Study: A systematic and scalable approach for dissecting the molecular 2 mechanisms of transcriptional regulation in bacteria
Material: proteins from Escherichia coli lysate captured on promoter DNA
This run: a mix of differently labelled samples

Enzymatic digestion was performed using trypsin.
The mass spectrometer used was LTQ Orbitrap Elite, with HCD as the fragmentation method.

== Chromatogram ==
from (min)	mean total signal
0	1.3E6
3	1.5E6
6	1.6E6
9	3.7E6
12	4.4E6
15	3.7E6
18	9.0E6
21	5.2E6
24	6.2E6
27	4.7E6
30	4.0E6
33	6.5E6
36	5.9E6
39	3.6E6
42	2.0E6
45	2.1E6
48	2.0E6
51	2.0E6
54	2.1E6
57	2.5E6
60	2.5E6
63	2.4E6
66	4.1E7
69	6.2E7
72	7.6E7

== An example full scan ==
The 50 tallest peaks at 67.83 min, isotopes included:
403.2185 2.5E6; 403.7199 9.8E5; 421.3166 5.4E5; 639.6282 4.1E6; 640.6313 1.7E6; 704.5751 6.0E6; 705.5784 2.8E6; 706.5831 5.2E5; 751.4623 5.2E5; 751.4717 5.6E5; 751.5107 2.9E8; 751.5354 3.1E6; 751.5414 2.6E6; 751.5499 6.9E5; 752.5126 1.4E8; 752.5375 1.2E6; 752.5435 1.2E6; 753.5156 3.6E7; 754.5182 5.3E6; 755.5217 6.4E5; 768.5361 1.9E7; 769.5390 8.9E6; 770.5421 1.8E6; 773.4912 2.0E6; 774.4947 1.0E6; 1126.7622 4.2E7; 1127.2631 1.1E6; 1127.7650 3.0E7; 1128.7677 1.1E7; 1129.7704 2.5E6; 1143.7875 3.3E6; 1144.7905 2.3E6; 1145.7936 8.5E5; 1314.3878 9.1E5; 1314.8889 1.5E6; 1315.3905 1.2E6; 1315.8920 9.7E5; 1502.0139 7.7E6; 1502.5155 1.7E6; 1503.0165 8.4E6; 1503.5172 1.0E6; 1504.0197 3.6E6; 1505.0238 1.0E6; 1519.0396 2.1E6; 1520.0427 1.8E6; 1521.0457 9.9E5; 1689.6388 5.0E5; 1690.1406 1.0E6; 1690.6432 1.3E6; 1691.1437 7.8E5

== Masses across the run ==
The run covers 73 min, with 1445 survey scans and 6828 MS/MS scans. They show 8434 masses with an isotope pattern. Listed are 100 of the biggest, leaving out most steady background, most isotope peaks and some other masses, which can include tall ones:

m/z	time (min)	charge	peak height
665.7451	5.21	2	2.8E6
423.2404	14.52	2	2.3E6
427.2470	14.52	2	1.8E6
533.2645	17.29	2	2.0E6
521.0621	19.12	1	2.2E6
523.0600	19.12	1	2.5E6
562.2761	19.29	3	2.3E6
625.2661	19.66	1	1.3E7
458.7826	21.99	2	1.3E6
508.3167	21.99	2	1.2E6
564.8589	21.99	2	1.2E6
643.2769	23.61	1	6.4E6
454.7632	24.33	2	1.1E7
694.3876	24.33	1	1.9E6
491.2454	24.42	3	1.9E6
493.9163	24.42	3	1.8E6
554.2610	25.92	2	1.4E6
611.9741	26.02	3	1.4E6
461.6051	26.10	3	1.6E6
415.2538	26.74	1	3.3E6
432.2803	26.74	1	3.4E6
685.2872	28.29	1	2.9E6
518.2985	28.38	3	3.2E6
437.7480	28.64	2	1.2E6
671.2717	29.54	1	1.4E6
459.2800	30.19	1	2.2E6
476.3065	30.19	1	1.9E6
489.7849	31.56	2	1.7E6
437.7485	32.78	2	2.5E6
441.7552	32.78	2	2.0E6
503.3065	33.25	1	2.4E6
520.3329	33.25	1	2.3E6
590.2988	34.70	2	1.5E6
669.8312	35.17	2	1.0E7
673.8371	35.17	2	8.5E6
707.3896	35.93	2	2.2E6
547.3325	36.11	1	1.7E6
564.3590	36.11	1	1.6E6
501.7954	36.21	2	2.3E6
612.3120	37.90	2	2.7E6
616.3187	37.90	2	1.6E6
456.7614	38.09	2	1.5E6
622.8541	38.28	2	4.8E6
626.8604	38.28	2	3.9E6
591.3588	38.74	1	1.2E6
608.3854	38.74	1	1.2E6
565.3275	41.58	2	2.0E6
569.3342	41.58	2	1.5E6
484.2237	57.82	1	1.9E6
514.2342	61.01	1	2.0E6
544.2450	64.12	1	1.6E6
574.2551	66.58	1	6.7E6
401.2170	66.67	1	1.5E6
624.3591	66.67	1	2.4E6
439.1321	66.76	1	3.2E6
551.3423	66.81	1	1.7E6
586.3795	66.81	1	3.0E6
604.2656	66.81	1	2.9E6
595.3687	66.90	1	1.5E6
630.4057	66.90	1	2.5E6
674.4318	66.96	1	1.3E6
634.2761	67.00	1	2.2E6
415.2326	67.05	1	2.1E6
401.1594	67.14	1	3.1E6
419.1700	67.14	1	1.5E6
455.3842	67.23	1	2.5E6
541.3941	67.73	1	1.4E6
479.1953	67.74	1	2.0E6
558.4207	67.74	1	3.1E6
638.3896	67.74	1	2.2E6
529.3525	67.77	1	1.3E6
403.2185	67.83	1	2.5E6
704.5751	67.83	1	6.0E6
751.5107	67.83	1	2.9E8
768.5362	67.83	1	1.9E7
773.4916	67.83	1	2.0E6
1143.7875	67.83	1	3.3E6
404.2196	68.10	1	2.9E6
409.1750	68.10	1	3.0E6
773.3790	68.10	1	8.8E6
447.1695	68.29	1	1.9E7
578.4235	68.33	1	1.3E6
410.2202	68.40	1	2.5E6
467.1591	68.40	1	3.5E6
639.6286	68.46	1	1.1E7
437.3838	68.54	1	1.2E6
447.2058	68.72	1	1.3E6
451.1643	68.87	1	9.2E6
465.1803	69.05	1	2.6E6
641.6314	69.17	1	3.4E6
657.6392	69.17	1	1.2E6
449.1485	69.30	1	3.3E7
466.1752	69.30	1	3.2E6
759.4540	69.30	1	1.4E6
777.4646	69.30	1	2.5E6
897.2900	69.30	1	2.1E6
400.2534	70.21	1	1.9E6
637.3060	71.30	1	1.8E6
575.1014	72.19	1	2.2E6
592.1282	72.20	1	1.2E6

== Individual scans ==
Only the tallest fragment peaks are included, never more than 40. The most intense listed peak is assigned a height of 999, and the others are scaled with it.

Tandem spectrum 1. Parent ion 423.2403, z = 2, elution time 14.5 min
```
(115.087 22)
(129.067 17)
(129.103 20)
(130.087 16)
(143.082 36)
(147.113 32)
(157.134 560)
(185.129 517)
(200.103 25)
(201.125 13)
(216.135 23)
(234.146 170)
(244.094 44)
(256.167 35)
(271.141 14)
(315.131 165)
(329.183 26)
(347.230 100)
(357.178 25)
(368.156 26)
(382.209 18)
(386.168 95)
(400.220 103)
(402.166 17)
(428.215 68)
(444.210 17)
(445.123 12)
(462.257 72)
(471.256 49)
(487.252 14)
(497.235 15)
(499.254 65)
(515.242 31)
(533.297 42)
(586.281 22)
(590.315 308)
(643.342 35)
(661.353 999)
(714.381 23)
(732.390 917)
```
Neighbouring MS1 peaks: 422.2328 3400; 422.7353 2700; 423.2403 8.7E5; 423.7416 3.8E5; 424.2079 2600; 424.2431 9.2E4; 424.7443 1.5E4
Shortlist:
  IAAGADISK: very high
Explained peaks:
| m/z | ion |
|---|---|
| 661.353 | y7 |
| 732.390 | y8 |
| 157.134 | a2 |
| 185.129 | b2 |
| 590.315 | y6 |
| 234.146 | y2 |
| 315.131 | internal-AGAD |
| 347.230 | y3 |
| 462.257 | y4 |
| 499.254 | b6 |
| 471.256 | a6 |
| 244.094 | internal-GAD |
| 533.297 | y5 |
| 143.082 | internal-AA |
| 256.167 | b3 |
| 643.342 | y7-18 |
| 147.113 | y1 |
| 200.103 | internal-AAG |
| 357.178 | internal-GADI |
| 714.381 | y8-18 |
| 216.135 | y2-18 |
| 115.087 | internal-AA-28 |
| 129.103 | y1-18 |
| 129.067 | internal-AG |
| 130.087 | y1-17 |
| 271.141 | internal-AAGA |
| 201.125 | internal-IS |

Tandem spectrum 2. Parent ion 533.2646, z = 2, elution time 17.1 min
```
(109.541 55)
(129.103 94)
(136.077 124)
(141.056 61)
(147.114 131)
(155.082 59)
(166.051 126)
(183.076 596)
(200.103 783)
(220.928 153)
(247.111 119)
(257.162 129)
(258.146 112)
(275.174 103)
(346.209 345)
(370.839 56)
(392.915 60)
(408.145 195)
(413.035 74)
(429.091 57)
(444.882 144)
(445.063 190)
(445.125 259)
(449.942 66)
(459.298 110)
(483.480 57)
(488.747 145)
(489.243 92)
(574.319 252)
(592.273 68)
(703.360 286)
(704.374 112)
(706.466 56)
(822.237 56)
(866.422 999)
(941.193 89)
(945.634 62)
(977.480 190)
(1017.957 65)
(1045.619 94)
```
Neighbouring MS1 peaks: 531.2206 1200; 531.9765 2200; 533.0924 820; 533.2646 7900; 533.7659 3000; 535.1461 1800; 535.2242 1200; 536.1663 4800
Shortlist:
  AQYEDIAQK: very high
Explained peaks:
| m/z | ion |
|---|---|
| 866.422 | y7 |
| 200.103 | b2 |
| 183.076 | b2-17 |
| 346.209 | y3 |
| 703.360 | y6 |
| 574.319 | y5 |
| 408.145 | internal-YED |
| 977.480 | y8-17 |
| 488.747 | y8-18^2+ |
| 147.114 | y1 |
| 257.162 | y2-18 |
| 136.077 | imm Y |
| 704.374 | y6 13C |
| 258.146 | y2-17 |
| 459.298 | y4 |
| 275.174 | y2 |
| 129.103 | y1-18 |
| 489.243 | y8-17^2+ |

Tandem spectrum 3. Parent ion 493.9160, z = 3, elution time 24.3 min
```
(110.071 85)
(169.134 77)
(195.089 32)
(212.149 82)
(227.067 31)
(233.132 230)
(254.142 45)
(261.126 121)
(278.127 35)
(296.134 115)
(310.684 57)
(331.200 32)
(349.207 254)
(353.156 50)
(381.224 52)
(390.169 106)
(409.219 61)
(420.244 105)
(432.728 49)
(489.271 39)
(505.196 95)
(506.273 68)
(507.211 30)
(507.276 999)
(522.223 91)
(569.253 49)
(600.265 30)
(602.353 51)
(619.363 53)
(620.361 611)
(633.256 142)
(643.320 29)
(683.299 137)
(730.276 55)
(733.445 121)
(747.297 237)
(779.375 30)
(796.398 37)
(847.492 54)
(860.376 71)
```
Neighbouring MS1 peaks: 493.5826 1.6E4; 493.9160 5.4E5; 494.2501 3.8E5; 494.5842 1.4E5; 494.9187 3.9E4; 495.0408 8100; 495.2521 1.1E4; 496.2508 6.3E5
Shortlist:
  M[Oxidation]LEDQNLISAHGK[Label:13C(6)15N(2)]: very high
Explained peaks:
| m/z | ion |
|---|---|
| 507.276 | y5 |
| 620.361 | y6 |
| 349.207 | y3 |
| 747.297 | b6 |
| 233.132 | a2 |
| 633.256 | b5 |
| 683.299 | b6-64 |
| 733.445 | y7 |
| 261.126 | b2 |
| 296.134 | internal-SAH |
| 390.169 | b3 |
| 420.244 | y4 |
| 505.196 | b4 |
| 110.071 | imm H |
| 212.149 | y2 |
| 860.376 | b7 |
| 409.219 | internal-ISAH |
| 310.684 | y6^2+ |
| 730.276 | b6-17 |
| 847.492 | y8 |
| 602.353 | y6-18 |
| 353.156 | internal-SAHG |
| 569.253 | b5-64 |
| 254.142 | y5^2+ |
| 489.271 | y5-18 |
| 278.127 | internal-SAH-18 |
| 331.200 | y3-18 |
| 195.089 | internal-HG |

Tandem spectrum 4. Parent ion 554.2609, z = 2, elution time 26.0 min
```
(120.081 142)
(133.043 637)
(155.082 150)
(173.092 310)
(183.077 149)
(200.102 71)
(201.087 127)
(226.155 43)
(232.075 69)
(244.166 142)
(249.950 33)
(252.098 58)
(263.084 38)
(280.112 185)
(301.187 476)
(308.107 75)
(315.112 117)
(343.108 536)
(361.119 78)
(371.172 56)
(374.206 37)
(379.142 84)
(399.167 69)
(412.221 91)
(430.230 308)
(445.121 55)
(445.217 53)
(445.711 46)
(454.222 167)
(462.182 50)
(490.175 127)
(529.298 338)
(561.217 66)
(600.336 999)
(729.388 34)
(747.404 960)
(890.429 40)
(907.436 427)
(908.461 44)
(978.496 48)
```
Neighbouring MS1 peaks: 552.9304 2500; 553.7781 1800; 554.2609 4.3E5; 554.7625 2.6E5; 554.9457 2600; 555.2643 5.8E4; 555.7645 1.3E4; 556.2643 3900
Shortlist:
  EAC[Carbamidomethyl]FAVEGPK: very high
Explained peaks:
| m/z | ion |
|---|---|
| 600.336 | y6 |
| 747.404 | y7 |
| 133.043 | imm C(cam) |
| 343.108 | b3-18 |
| 301.187 | y3 |
| 907.436 | y8 |
| 529.298 | y5 |
| 173.092 | a2 |
| 430.230 | y4 |
| 280.112 | internal-C[Carbamidomethyl]F-28 |
| 454.222 | y8^2+ |
| 155.082 | internal-GP |
| 183.077 | b2-18 |
| 120.081 | imm F |
| 244.166 | y2 |
| 201.087 | b2 |
| 490.175 | b4-18 |
| 412.221 | y4-18 |
| 379.142 | internal-AC[Carbamidomethyl]F |
| 361.119 | b3 |
| 308.107 | internal-C[Carbamidomethyl]F |
| 232.075 | internal-AC[Carbamidomethyl] |
| 561.217 | b5-18 |
| 445.217 | y8-18^2+ |
| 445.711 | y8-17^2+ |
| 226.155 | y2-18 |
| 374.206 | y7^2+ |
| 729.388 | y7-18 |

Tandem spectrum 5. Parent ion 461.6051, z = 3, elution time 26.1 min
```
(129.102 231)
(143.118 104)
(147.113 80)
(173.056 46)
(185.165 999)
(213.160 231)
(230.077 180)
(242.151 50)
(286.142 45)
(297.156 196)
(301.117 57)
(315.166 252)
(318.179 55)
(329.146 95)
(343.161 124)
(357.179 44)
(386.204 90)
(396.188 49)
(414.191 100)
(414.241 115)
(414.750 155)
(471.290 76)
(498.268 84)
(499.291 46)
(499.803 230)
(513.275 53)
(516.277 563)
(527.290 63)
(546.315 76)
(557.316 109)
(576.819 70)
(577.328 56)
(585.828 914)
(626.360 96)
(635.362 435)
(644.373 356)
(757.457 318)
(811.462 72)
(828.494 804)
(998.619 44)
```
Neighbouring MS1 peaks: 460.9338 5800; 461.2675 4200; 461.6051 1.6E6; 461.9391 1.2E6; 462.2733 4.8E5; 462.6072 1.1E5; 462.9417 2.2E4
Shortlist:
  IVGDGIAIKPTGNK: very high
Explained peaks:
| m/z | ion |
|---|---|
| 185.165 | a2 |
| 585.828 | y12^2+ |
| 828.494 | y8 |
| 516.277 | y5 |
| 635.362 | y13^2+ |
| 644.373 | y6 |
| 757.457 | y7 |
| 213.160 | b2 |
| 129.102 | y1-18 |
| 499.803 | y10^2+ |
| 230.077 | internal-GDG |
| 414.750 | y8^2+ |
| 343.161 | internal-GDGI |
| 557.316 | y11^2+ |
| 329.146 | internal-VGDG |
| 498.268 | y5-18 |
| 147.113 | y1 |
| 471.290 | y9^2+ |
| 811.462 | y8-17 |
| 576.819 | y12-18^2+ |
| 577.328 | y12-18^2+ 13C |
| 318.179 | y3 |
| 242.151 | internal-GIA |
| 173.056 | internal-GD |
| 286.142 | internal-DGI |
| 357.179 | internal-DGIA |

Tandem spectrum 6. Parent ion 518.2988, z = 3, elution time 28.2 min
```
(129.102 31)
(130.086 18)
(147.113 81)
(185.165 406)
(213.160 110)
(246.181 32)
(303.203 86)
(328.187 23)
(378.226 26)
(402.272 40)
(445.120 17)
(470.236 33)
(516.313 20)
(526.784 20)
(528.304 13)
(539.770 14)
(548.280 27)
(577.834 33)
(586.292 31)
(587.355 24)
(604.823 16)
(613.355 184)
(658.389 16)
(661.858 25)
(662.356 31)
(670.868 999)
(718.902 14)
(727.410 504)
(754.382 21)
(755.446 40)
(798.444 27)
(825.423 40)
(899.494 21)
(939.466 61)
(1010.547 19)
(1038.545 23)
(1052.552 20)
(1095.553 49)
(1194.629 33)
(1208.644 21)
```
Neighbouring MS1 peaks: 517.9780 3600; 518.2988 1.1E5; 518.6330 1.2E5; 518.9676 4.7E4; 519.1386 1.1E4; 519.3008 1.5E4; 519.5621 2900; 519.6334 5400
Shortlist:
  VLDAVRGSPAANVGVK: very high
Explained peaks:
| m/z | ion |
|---|---|
| 670.868 | y14^2+ |
| 727.410 | y15^2+ |
| 185.165 | a2 |
| 613.355 | y13^2+ |
| 213.160 | b2 |
| 303.203 | y3 |
| 147.113 | y1 |
| 402.272 | y4 |
| 755.446 | y8 |
| 577.834 | y12^2+ |
| 246.181 | y2 |
| 129.102 | y1-18 |
| 662.356 | y14-17^2+ |
| 798.444 | b8 |
| 378.226 | y8^2+ |
| 661.858 | y14-18^2+ |
| 587.355 | y6 |
| 328.187 | b3 |
| 899.494 | y10 |
| 516.313 | y5 |
| 130.086 | y1-17 |
| 658.389 | y7 |
| 718.902 | y15-17^2+ |
| 528.304 | y11^2+ |

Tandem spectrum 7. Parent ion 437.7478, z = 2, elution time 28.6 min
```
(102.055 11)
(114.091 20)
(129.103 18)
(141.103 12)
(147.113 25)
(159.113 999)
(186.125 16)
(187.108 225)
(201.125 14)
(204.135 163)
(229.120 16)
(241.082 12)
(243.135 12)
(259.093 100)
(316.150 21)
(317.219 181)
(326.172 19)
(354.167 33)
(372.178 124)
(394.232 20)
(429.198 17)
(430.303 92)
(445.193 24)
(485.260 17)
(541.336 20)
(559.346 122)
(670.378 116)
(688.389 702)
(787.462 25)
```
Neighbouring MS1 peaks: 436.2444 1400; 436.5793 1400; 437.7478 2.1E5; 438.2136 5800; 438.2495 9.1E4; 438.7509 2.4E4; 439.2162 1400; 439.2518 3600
Shortlist:
  SVEEILGK: very high
Explained peaks:
| m/z | ion |
|---|---|
| 159.113 | a2 |
| 688.389 | y6 |
| 187.108 | b2 |
| 317.219 | y3 |
| 204.135 | y2 |
| 372.178 | internal-EEI |
| 559.346 | y5 |
| 670.378 | y6-18 |
| 259.093 | internal-EE |
| 430.303 | y4 |
| 354.167 | internal-EEI-18 |
| 787.462 | y7 |
| 147.113 | y1 |
| 445.193 | b4 |
| 316.150 | b3 |
| 541.336 | y5-18 |
| 394.232 | y7^2+ |
| 129.103 | y1-18 |
| 485.260 | internal-EEIL |
| 186.125 | y2-18 |
| 229.120 | internal-VE |
| 201.125 | internal-VE-28 |
| 241.082 | internal-EE-18 |
| 243.135 | internal-EI |
| 102.055 | imm E |

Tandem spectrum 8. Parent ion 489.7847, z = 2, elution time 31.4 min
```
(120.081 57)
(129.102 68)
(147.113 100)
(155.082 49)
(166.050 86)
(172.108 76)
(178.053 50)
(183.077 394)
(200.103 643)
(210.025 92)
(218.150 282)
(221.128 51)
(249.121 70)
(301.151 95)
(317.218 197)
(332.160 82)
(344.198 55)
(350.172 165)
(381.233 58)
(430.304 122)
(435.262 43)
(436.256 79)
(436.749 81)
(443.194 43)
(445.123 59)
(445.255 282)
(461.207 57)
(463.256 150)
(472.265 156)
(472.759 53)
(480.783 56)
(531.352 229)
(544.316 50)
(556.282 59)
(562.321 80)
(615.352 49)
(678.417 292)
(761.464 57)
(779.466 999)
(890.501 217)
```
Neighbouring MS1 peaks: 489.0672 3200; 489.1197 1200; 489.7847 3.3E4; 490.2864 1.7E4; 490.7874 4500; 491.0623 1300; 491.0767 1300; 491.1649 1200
Shortlist:
  AQTFTLVAK: very high
Explained peaks:
| m/z | ion |
|---|---|
| 779.466 | y7 |
| 200.103 | b2 |
| 183.077 | b2-17 |
| 678.417 | y6 |
| 218.150 | y2 |
| 531.352 | y5 |
| 890.501 | y8-17 |
| 317.218 | y3 |
| 350.172 | internal-TFT |
| 463.256 | internal-TFTL |
| 430.304 | y4 |
| 147.113 | y1 |
| 301.151 | b3 |
| 332.160 | internal-TFT-18 |
| 172.108 | a2 |
| 249.121 | internal-TF |
| 129.102 | y1-18 |
| 381.233 | y7-18^2+ |
| 761.464 | y7-18 |
| 120.081 | imm F |
| 480.783 | precursor-18^2+ |
| 221.128 | internal-TF-28 |

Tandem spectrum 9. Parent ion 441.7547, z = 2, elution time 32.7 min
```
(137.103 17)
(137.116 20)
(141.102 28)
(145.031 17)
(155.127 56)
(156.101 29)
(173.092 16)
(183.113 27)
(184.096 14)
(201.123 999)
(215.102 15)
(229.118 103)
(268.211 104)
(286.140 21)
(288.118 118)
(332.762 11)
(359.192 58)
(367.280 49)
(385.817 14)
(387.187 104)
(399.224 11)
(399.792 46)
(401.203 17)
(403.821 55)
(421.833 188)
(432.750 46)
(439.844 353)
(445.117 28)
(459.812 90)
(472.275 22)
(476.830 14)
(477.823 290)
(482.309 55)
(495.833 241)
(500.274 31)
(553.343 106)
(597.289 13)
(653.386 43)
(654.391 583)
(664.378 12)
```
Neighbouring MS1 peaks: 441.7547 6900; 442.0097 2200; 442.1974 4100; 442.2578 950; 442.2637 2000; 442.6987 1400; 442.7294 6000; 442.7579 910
Shortlist:
  DITADVLK[Label:13C(6)15N(2)]: very high
Explained peaks:
| m/z | ion |
|---|---|
| 201.123 | a2 |
| 654.391 | y6 |
| 288.118 | internal-TAD |
| 553.343 | y5 |
| 268.211 | y2 |
| 387.187 | internal-TADV |
| 229.118 | b2 |
| 155.127 | y1 |
| 482.309 | y4 |
| 367.280 | y3 |
| 432.750 | precursor-18^2+ |
| 286.140 | internal-ADV |
| 137.116 | y1-18 |
| 401.203 | b4 |
| 173.092 | internal-TA |
| 215.102 | internal-DV |
| 597.289 | b6-18 |
| 399.224 | internal-ADVL |

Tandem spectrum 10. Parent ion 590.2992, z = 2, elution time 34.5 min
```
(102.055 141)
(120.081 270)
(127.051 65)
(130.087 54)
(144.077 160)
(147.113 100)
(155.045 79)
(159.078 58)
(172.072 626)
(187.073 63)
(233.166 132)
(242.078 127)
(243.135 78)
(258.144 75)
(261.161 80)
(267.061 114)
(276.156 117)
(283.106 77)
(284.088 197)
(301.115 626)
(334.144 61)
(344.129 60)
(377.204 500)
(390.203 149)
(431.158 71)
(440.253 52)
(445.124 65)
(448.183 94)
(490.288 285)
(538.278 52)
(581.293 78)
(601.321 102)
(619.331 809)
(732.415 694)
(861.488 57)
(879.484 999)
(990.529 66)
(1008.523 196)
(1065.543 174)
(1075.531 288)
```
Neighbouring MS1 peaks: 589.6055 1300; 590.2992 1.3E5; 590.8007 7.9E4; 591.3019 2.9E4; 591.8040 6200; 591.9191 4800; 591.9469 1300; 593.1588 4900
Shortlist:
  NGEFIEITEK: very high
Explained peaks:
| m/z | ion |
|---|---|
| 879.484 | y7 |
| 619.331 | y5 |
| 732.415 | y6 |
| 301.115 | b3 |
| 172.072 | b2 |
| 377.204 | y3 |
| 490.288 | y4 |
| 120.081 | imm F |
| 284.088 | b3-17 |
| 1008.523 | y8 |
| 1065.543 | y9 |
| 144.077 | a2 |
| 390.203 | internal-EFI |
| 102.055 | imm E |
| 233.166 | internal-FI-28 |
| 276.156 | y2 |
| 601.321 | y5-18 |
| 147.113 | y1 |
| 448.183 | b4 |
| 261.161 | internal-FI |
| 155.045 | b2-17 |
| 243.135 | internal-IE |
| 581.293 | precursor-18^2+ |
| 283.106 | b3-18 |
| 258.144 | y2-18 |
| 431.158 | b4-17 |
| 187.073 | internal-GE |
| 334.144 | internal-GEF |
| 159.078 | internal-GE-28 |
| 130.087 | y1-17 |

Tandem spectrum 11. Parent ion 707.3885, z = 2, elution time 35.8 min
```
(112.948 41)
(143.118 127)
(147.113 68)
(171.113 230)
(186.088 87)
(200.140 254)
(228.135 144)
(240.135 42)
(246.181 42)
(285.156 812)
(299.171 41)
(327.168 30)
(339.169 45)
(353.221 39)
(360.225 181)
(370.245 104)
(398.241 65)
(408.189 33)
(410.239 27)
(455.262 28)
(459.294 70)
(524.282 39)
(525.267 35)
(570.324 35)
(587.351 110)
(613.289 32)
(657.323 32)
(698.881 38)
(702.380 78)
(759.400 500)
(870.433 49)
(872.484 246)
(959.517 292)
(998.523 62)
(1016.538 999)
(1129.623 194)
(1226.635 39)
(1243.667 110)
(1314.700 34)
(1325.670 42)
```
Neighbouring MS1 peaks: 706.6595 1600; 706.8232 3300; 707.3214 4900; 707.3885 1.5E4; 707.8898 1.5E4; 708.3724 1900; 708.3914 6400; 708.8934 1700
Shortlist:
  VANLGSLGDQVNVK: very high
Explained peaks:
| m/z | ion |
|---|---|
| 1016.538 | y10 |
| 285.156 | b3 |
| 759.400 | y7 |
| 959.517 | y9 |
| 200.140 | internal-NL-28 |
| 872.484 | y8 |
| 171.113 | b2 |
| 1129.623 | y11 |
| 360.225 | y3 |
| 228.135 | internal-NL |
| 143.118 | a2 |
| 1243.667 | y12 |
| 587.351 | y5 |
| 370.245 | a4 |
| 186.088 | internal-AN |
| 702.380 | y6 |
| 459.294 | y4 |
| 147.113 | y1 |
| 398.241 | b4 |
| 998.523 | y10-18 |
| 246.181 | y2 |
| 299.171 | internal-ANL |
| 524.282 | b6-18 |
| 1226.635 | y12-17 |
| 698.881 | precursor-17^2+ |
| 570.324 | y5-17 |
| 525.267 | b6-17 |
| 1314.700 | y13 |
| 455.262 | b5 |

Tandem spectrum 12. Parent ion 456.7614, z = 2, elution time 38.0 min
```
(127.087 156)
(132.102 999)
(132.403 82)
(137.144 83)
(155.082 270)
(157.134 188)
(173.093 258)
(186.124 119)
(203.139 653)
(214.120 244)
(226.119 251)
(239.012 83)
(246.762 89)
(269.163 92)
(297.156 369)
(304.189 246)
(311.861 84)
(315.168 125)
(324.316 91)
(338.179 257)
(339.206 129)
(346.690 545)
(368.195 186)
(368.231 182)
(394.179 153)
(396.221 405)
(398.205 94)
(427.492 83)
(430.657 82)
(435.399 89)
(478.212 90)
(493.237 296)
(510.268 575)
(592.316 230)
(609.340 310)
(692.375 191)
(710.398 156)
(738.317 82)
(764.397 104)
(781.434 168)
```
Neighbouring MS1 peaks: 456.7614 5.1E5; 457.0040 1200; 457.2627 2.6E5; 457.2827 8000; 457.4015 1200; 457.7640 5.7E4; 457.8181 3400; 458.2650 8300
Shortlist:
  GPAAVNVTAI: very high
Explained peaks:
| m/z | ion |
|---|---|
| 132.102 | y1 |
| 203.139 | y2 |
| 510.268 | b6 |
| 396.221 | b5 |
| 297.156 | b4 |
| 609.340 | b7 |
| 493.237 | b6-17 |
| 155.082 | b2 |
| 173.093 | internal-TA |
| 226.119 | b3 |
| 304.189 | y3 |
| 214.120 | internal-VN |
| 592.316 | b7-17 |
| 692.375 | b8-18 |
| 368.231 | a5 |
| 127.087 | a2 |
| 339.206 | internal-PAAV |
| 315.168 | internal-NVT |
| 186.124 | internal-VN-28 |
| 764.397 | b9-17 |
| 269.163 | a4 |

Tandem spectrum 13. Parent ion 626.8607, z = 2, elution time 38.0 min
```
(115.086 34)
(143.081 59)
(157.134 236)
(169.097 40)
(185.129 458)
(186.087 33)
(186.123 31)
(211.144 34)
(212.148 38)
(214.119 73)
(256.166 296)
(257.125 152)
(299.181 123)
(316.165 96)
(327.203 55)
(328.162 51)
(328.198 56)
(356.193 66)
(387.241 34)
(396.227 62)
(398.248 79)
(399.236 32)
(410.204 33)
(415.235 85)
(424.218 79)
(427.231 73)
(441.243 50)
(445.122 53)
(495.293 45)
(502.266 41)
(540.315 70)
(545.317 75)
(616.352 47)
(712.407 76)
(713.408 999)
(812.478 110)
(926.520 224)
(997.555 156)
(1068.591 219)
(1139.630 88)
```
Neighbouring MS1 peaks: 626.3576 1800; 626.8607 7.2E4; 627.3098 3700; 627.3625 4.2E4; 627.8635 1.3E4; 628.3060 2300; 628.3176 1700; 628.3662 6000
Shortlist:
  IAAANVPAFVSGK[Label:13C(6)15N(2)]: very high
Explained peaks:
| m/z | ion |
|---|---|
| 713.408 | y7 |
| 185.129 | b2 |
| 256.166 | b3 |
| 157.134 | a2 |
| 926.520 | y9 |
| 1068.591 | y11 |
| 997.555 | y10 |
| 257.125 | internal-AAN |
| 299.181 | y3 |
| 812.478 | y8 |
| 316.165 | internal-PAF |
| 1139.630 | y12 |
| 415.235 | internal-VPAF |
| 398.248 | y4 |
| 424.218 | b5-17 |
| 545.317 | y5 |
| 214.119 | internal-NV |
| 540.315 | b6 |
| 356.193 | internal-AANV |
| 143.081 | internal-AA |
| 327.203 | b4 |
| 328.162 | internal-AAAN |
| 441.243 | b5 |
| 616.352 | y6 |
| 502.266 | internal-PAFVS |
| 169.097 | internal-PA |
| 212.148 | y2 |
| 115.086 | internal-AA-28 |
| 186.087 | internal-AN |
| 186.123 | internal-NV-28 |

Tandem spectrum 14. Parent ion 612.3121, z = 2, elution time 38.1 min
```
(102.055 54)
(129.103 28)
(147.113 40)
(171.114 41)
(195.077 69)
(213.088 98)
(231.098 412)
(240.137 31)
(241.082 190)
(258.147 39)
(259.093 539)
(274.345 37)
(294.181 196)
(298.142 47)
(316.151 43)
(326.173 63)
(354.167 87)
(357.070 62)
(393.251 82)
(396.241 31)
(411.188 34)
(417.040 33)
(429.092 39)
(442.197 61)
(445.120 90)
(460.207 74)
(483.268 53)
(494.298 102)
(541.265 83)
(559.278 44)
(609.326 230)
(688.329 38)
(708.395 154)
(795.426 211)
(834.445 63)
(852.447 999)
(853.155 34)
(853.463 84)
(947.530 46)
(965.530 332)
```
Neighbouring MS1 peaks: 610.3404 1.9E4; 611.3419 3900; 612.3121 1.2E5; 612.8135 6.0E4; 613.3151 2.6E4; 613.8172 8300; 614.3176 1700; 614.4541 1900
Shortlist:
  EEIGSVDTVFK: very high
Explained peaks:
| m/z | ion |
|---|---|
| 852.447 | y8 |
| 259.093 | b2 |
| 231.098 | a2 |
| 965.530 | y9 |
| 609.326 | y5 |
| 795.426 | y7 |
| 294.181 | y2 |
| 241.082 | b2-18 |
| 708.395 | y6 |
| 494.298 | y4 |
| 354.167 | b3-18 |
| 853.463 | y8 13C |
| 393.251 | y3 |
| 102.055 | a1 |
| 483.268 | y9^2+ |
| 298.142 | internal-VDT-18 |
| 947.530 | y9-18 |
| 316.151 | internal-VDT |
| 171.114 | internal-IG |
| 147.113 | y1 |
| 258.147 | internal-IGS |
| 411.188 | b4-18 |
| 240.137 | internal-IGS-18 |
| 129.103 | y1-18 |

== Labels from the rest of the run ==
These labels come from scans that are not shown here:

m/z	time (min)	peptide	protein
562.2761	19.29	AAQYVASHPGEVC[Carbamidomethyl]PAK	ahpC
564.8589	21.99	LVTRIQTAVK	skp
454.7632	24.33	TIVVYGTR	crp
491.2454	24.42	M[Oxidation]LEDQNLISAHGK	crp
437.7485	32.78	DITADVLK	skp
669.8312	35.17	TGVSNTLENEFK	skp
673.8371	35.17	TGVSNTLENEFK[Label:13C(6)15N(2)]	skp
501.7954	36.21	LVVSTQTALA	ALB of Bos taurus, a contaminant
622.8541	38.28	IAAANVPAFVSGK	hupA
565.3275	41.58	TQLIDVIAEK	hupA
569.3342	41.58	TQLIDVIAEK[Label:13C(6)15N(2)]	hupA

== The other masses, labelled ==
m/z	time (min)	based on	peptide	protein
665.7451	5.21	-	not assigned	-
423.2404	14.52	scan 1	IAAGADISK	hupB
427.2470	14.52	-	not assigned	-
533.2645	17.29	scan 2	AQYEDIAQK	KRT1 of Homo sapiens (or a close relative), a contaminant
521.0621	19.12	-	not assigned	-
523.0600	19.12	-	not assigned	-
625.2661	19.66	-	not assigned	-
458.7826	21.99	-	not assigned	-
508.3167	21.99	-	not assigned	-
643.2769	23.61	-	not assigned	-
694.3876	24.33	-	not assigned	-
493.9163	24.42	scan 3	M[Oxidation]LEDQNLISAHGK[Label:13C(6)15N(2)]	crp
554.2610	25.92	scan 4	EAC[Carbamidomethyl]FAVEGPK	ALB of Bos taurus, a contaminant
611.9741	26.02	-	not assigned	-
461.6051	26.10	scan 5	IVGDGIAIKPTGNK	crr
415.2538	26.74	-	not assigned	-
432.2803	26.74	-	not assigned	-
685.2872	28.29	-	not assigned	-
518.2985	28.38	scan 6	VLDAVRGSPAANVGVK	TTR of Bos taurus, a contaminant
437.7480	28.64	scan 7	SVEEILGK	rpsE
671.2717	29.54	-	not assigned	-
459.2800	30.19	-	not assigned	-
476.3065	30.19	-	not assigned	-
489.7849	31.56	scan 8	AQTFTLVAK	tpx
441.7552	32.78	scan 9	DITADVLK[Label:13C(6)15N(2)]	skp
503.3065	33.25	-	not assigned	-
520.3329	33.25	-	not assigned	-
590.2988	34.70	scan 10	NGEFIEITEK	ahpC
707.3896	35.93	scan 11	VANLGSLGDQVNVK	rplI
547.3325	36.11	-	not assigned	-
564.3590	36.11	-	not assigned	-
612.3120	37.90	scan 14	EEIGSVDTVFK	creA
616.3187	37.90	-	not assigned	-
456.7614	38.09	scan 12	GPAAVNVTAI	cspC
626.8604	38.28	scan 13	IAAANVPAFVSGK[Label:13C(6)15N(2)]	hupA
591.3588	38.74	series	probably a PEG-type polymer or detergent, in a series 44.026 Da apart in neutral mass	-
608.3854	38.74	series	probably a PEG-type polymer or detergent, in a series 44.026 Da apart in neutral mass	-
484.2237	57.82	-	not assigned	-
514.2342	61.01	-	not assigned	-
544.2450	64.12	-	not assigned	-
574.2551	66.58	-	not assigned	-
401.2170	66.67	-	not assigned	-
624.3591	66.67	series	probably a PEG-type polymer or detergent, in a series 44.026 Da apart in neutral mass	-
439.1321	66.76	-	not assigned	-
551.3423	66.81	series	probably a PEG-type polymer or detergent, in a series 44.026 Da apart in neutral mass	-
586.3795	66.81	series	probably a PEG-type polymer or detergent, in a series 44.026 Da apart in neutral mass	-
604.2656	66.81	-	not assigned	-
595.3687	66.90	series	probably a PEG-type polymer or detergent, in a series 44.026 Da apart in neutral mass	-
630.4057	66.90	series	probably a PEG-type polymer or detergent, in a series 44.026 Da apart in neutral mass	-
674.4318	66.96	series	probably a PEG-type polymer or detergent, in a series 44.026 Da apart in neutral mass	-
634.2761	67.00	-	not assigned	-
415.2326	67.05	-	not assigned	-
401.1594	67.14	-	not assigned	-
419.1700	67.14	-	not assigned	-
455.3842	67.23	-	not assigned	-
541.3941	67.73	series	probably a PEG-type polymer or detergent, in a series 44.026 Da apart in neutral mass	-
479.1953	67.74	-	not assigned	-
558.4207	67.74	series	probably a PEG-type polymer or detergent, in a series 44.026 Da apart in neutral mass	-
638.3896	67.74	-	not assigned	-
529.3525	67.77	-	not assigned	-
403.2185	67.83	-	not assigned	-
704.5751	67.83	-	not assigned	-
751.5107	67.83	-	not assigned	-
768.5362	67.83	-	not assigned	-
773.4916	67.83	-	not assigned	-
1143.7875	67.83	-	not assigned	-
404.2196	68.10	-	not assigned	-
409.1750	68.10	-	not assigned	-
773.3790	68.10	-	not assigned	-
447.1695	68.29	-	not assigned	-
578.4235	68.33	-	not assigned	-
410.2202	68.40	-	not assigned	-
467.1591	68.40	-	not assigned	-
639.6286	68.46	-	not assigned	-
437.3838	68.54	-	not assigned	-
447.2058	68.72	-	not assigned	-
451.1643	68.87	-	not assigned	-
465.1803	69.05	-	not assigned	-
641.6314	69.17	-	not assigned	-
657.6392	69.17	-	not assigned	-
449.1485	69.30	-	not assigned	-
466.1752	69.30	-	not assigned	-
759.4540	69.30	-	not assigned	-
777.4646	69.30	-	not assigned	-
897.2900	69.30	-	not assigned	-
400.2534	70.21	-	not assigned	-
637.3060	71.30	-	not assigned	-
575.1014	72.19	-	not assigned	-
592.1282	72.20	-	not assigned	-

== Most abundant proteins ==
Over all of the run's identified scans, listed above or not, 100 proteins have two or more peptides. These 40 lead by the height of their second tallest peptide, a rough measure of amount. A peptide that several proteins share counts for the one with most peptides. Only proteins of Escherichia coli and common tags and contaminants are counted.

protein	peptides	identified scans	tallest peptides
Chaperone protein Skp (skp, P0AEU9)	5	19	1.0E7 2.5E6 1.2E6
Albumin (ALB, P02769, Bos taurus), a common contaminant	39	98	5.0E6 2.3E6 1.6E6
DNA-binding protein HU-alpha (hupA, P0ACF2)	3	14	4.8E6 2.0E6 2.9E4
cAMP-activated global transcriptional regulator CRP (crp, P0ACK0)	8	29	1.1E7 1.9E6 8.8E5
Alkyl hydroperoxide reductase C (ahpC, P0AE10)	5	13	2.3E6 1.5E6 2.7E5
Keratin, type II cytoskeletal 1 (KRT1, P04264, Homo sapiens), a common contaminant	10	13	2.0E6 1.2E6 6.4E5
Transthyretin (TTR, O46375, Bos taurus), a common contaminant	4	10	3.2E6 1.1E6 4.2E5
Thiol peroxidase (tpx, P0A864)	3	8	1.7E6 1.1E6 3.3E5
Protein CreA (creA, P0AE93)	5	10	2.7E6 8.8E5 4.3E5
Cold shock-like protein CspC (cspC, P0A9Y8)	3	9	1.5E6 8.3E5 1.0E5
Large ribosomal subunit protein uL6 (rplF, P0AG57)	3	5	1.0E6 7.1E5 3.9E4
DNA-binding protein HU-beta (hupB, P0ACF6)	3	4	2.3E6 4.7E5 2.7E5
Keratin, type I cytoskeletal 10 (KRT10, P13645, Homo sapiens), a common contaminant	5	10	1.3E6 4.6E5 3.4E5
Small ribosomal subunit protein uS5 (rpsE, P0A7W3)	4	10	1.2E6 3.1E5 9.5E4
Large ribosomal subunit protein bL9 (rplI, P0A7R3)	5	12	2.2E6 2.6E5 2.4E5
PTS system glucose-specific EIIA component (crr, P69783)	3	11	1.6E6 2.4E5 5.8E4
Keratin, type II cytoskeletal 2 epidermal (KRT2, P35908, Homo sapiens), a common contaminant	6	6	2.9E5 2.3E5 7.2E4
Large ribosomal subunit protein bL12 (rplL, P0A7K4)	6	7	6.0E5 2.2E5 2.8E4
Keratin, type I cytoskeletal 9 (KRT9, P35527, Homo sapiens), a common contaminant	4	4	1.0E6 2.0E5 1.3E5
Small ribosomal subunit protein bS20 (rpsT, P0A7U9)	5	8	2.5E5 1.8E5 1.2E5
Large ribosomal subunit protein uL10 (rplJ, P0A7J5)	3	5	8.4E5 1.8E5 5.3E4
Dermcidin (DCD, P81605, Homo sapiens), a common contaminant	4	4	7.3E5 1.4E5 1.0E5
Cold shock-like protein CspE (cspE, P0A974)	2	3	3.0E5 1.4E5
Aspartate carbamoyltransferase regulatory chain (pyrI, P0A7F5)	3	4	7.9E5 1.3E5 1.0E5
Large ribosomal subunit protein uL15 (rplO, P66072)	3	6	1.5E5 1.2E5 1.1E4
Protein YciF (yciF, P21362)	4	7	1.8E5 1.1E5 4.4E4
Large ribosomal subunit protein bL20 (rplT, P0A7L5)	2	2	5.7E5 9.6E4
DNA-binding protein H-NS (hns, P0ACG0)	3	5	3.6E5 9.0E4 3.2E4
Osmotically-inducible protein Y (osmY, P0AFH8)	5	11	1.6E5 7.4E4 5.5E4
Peptidyl-prolyl cis-trans isomerase B (ppiB, P23869)	2	6	2.2E5 7.4E4
ABC transporter arginine-binding protein 1 (artJ, P30860)	4	7	6.5E4 6.4E4 4.2E4
Uncharacterized protein YncE (yncE, P76116)	4	8	7.5E4 6.1E4 5.3E4
L-cystine-binding protein TcyJ (tcyJ, P0AEM9)	3	6	9.1E4 5.7E4 4.1E4
Cold shock protein CspA (cspA, P0A9Y1)	2	3	6.4E4 5.6E4
Isocitrate lyase (aceA, P0A9G6)	3	3	8.2E4 5.4E4 5.2E4
Pyruvate dehydrogenase E1 component (aceE, P0AFG9)	8	10	7.6E4 5.2E4 4.1E4
UPF0325 protein YaeH (yaeH, P62769)	2	3	6.4E4 5.1E4
Tryptophan synthase alpha chain (trpA, P0A877)	4	7	3.0E5 5.0E4 4.6E4
Small ribosomal subunit protein uS8 (rpsH, P0A7W9)	2	5	5.4E4 5.0E4
Formate acetyltransferase 1 (pflB, P09373)	3	5	5.5E4 4.8E4 1.5E4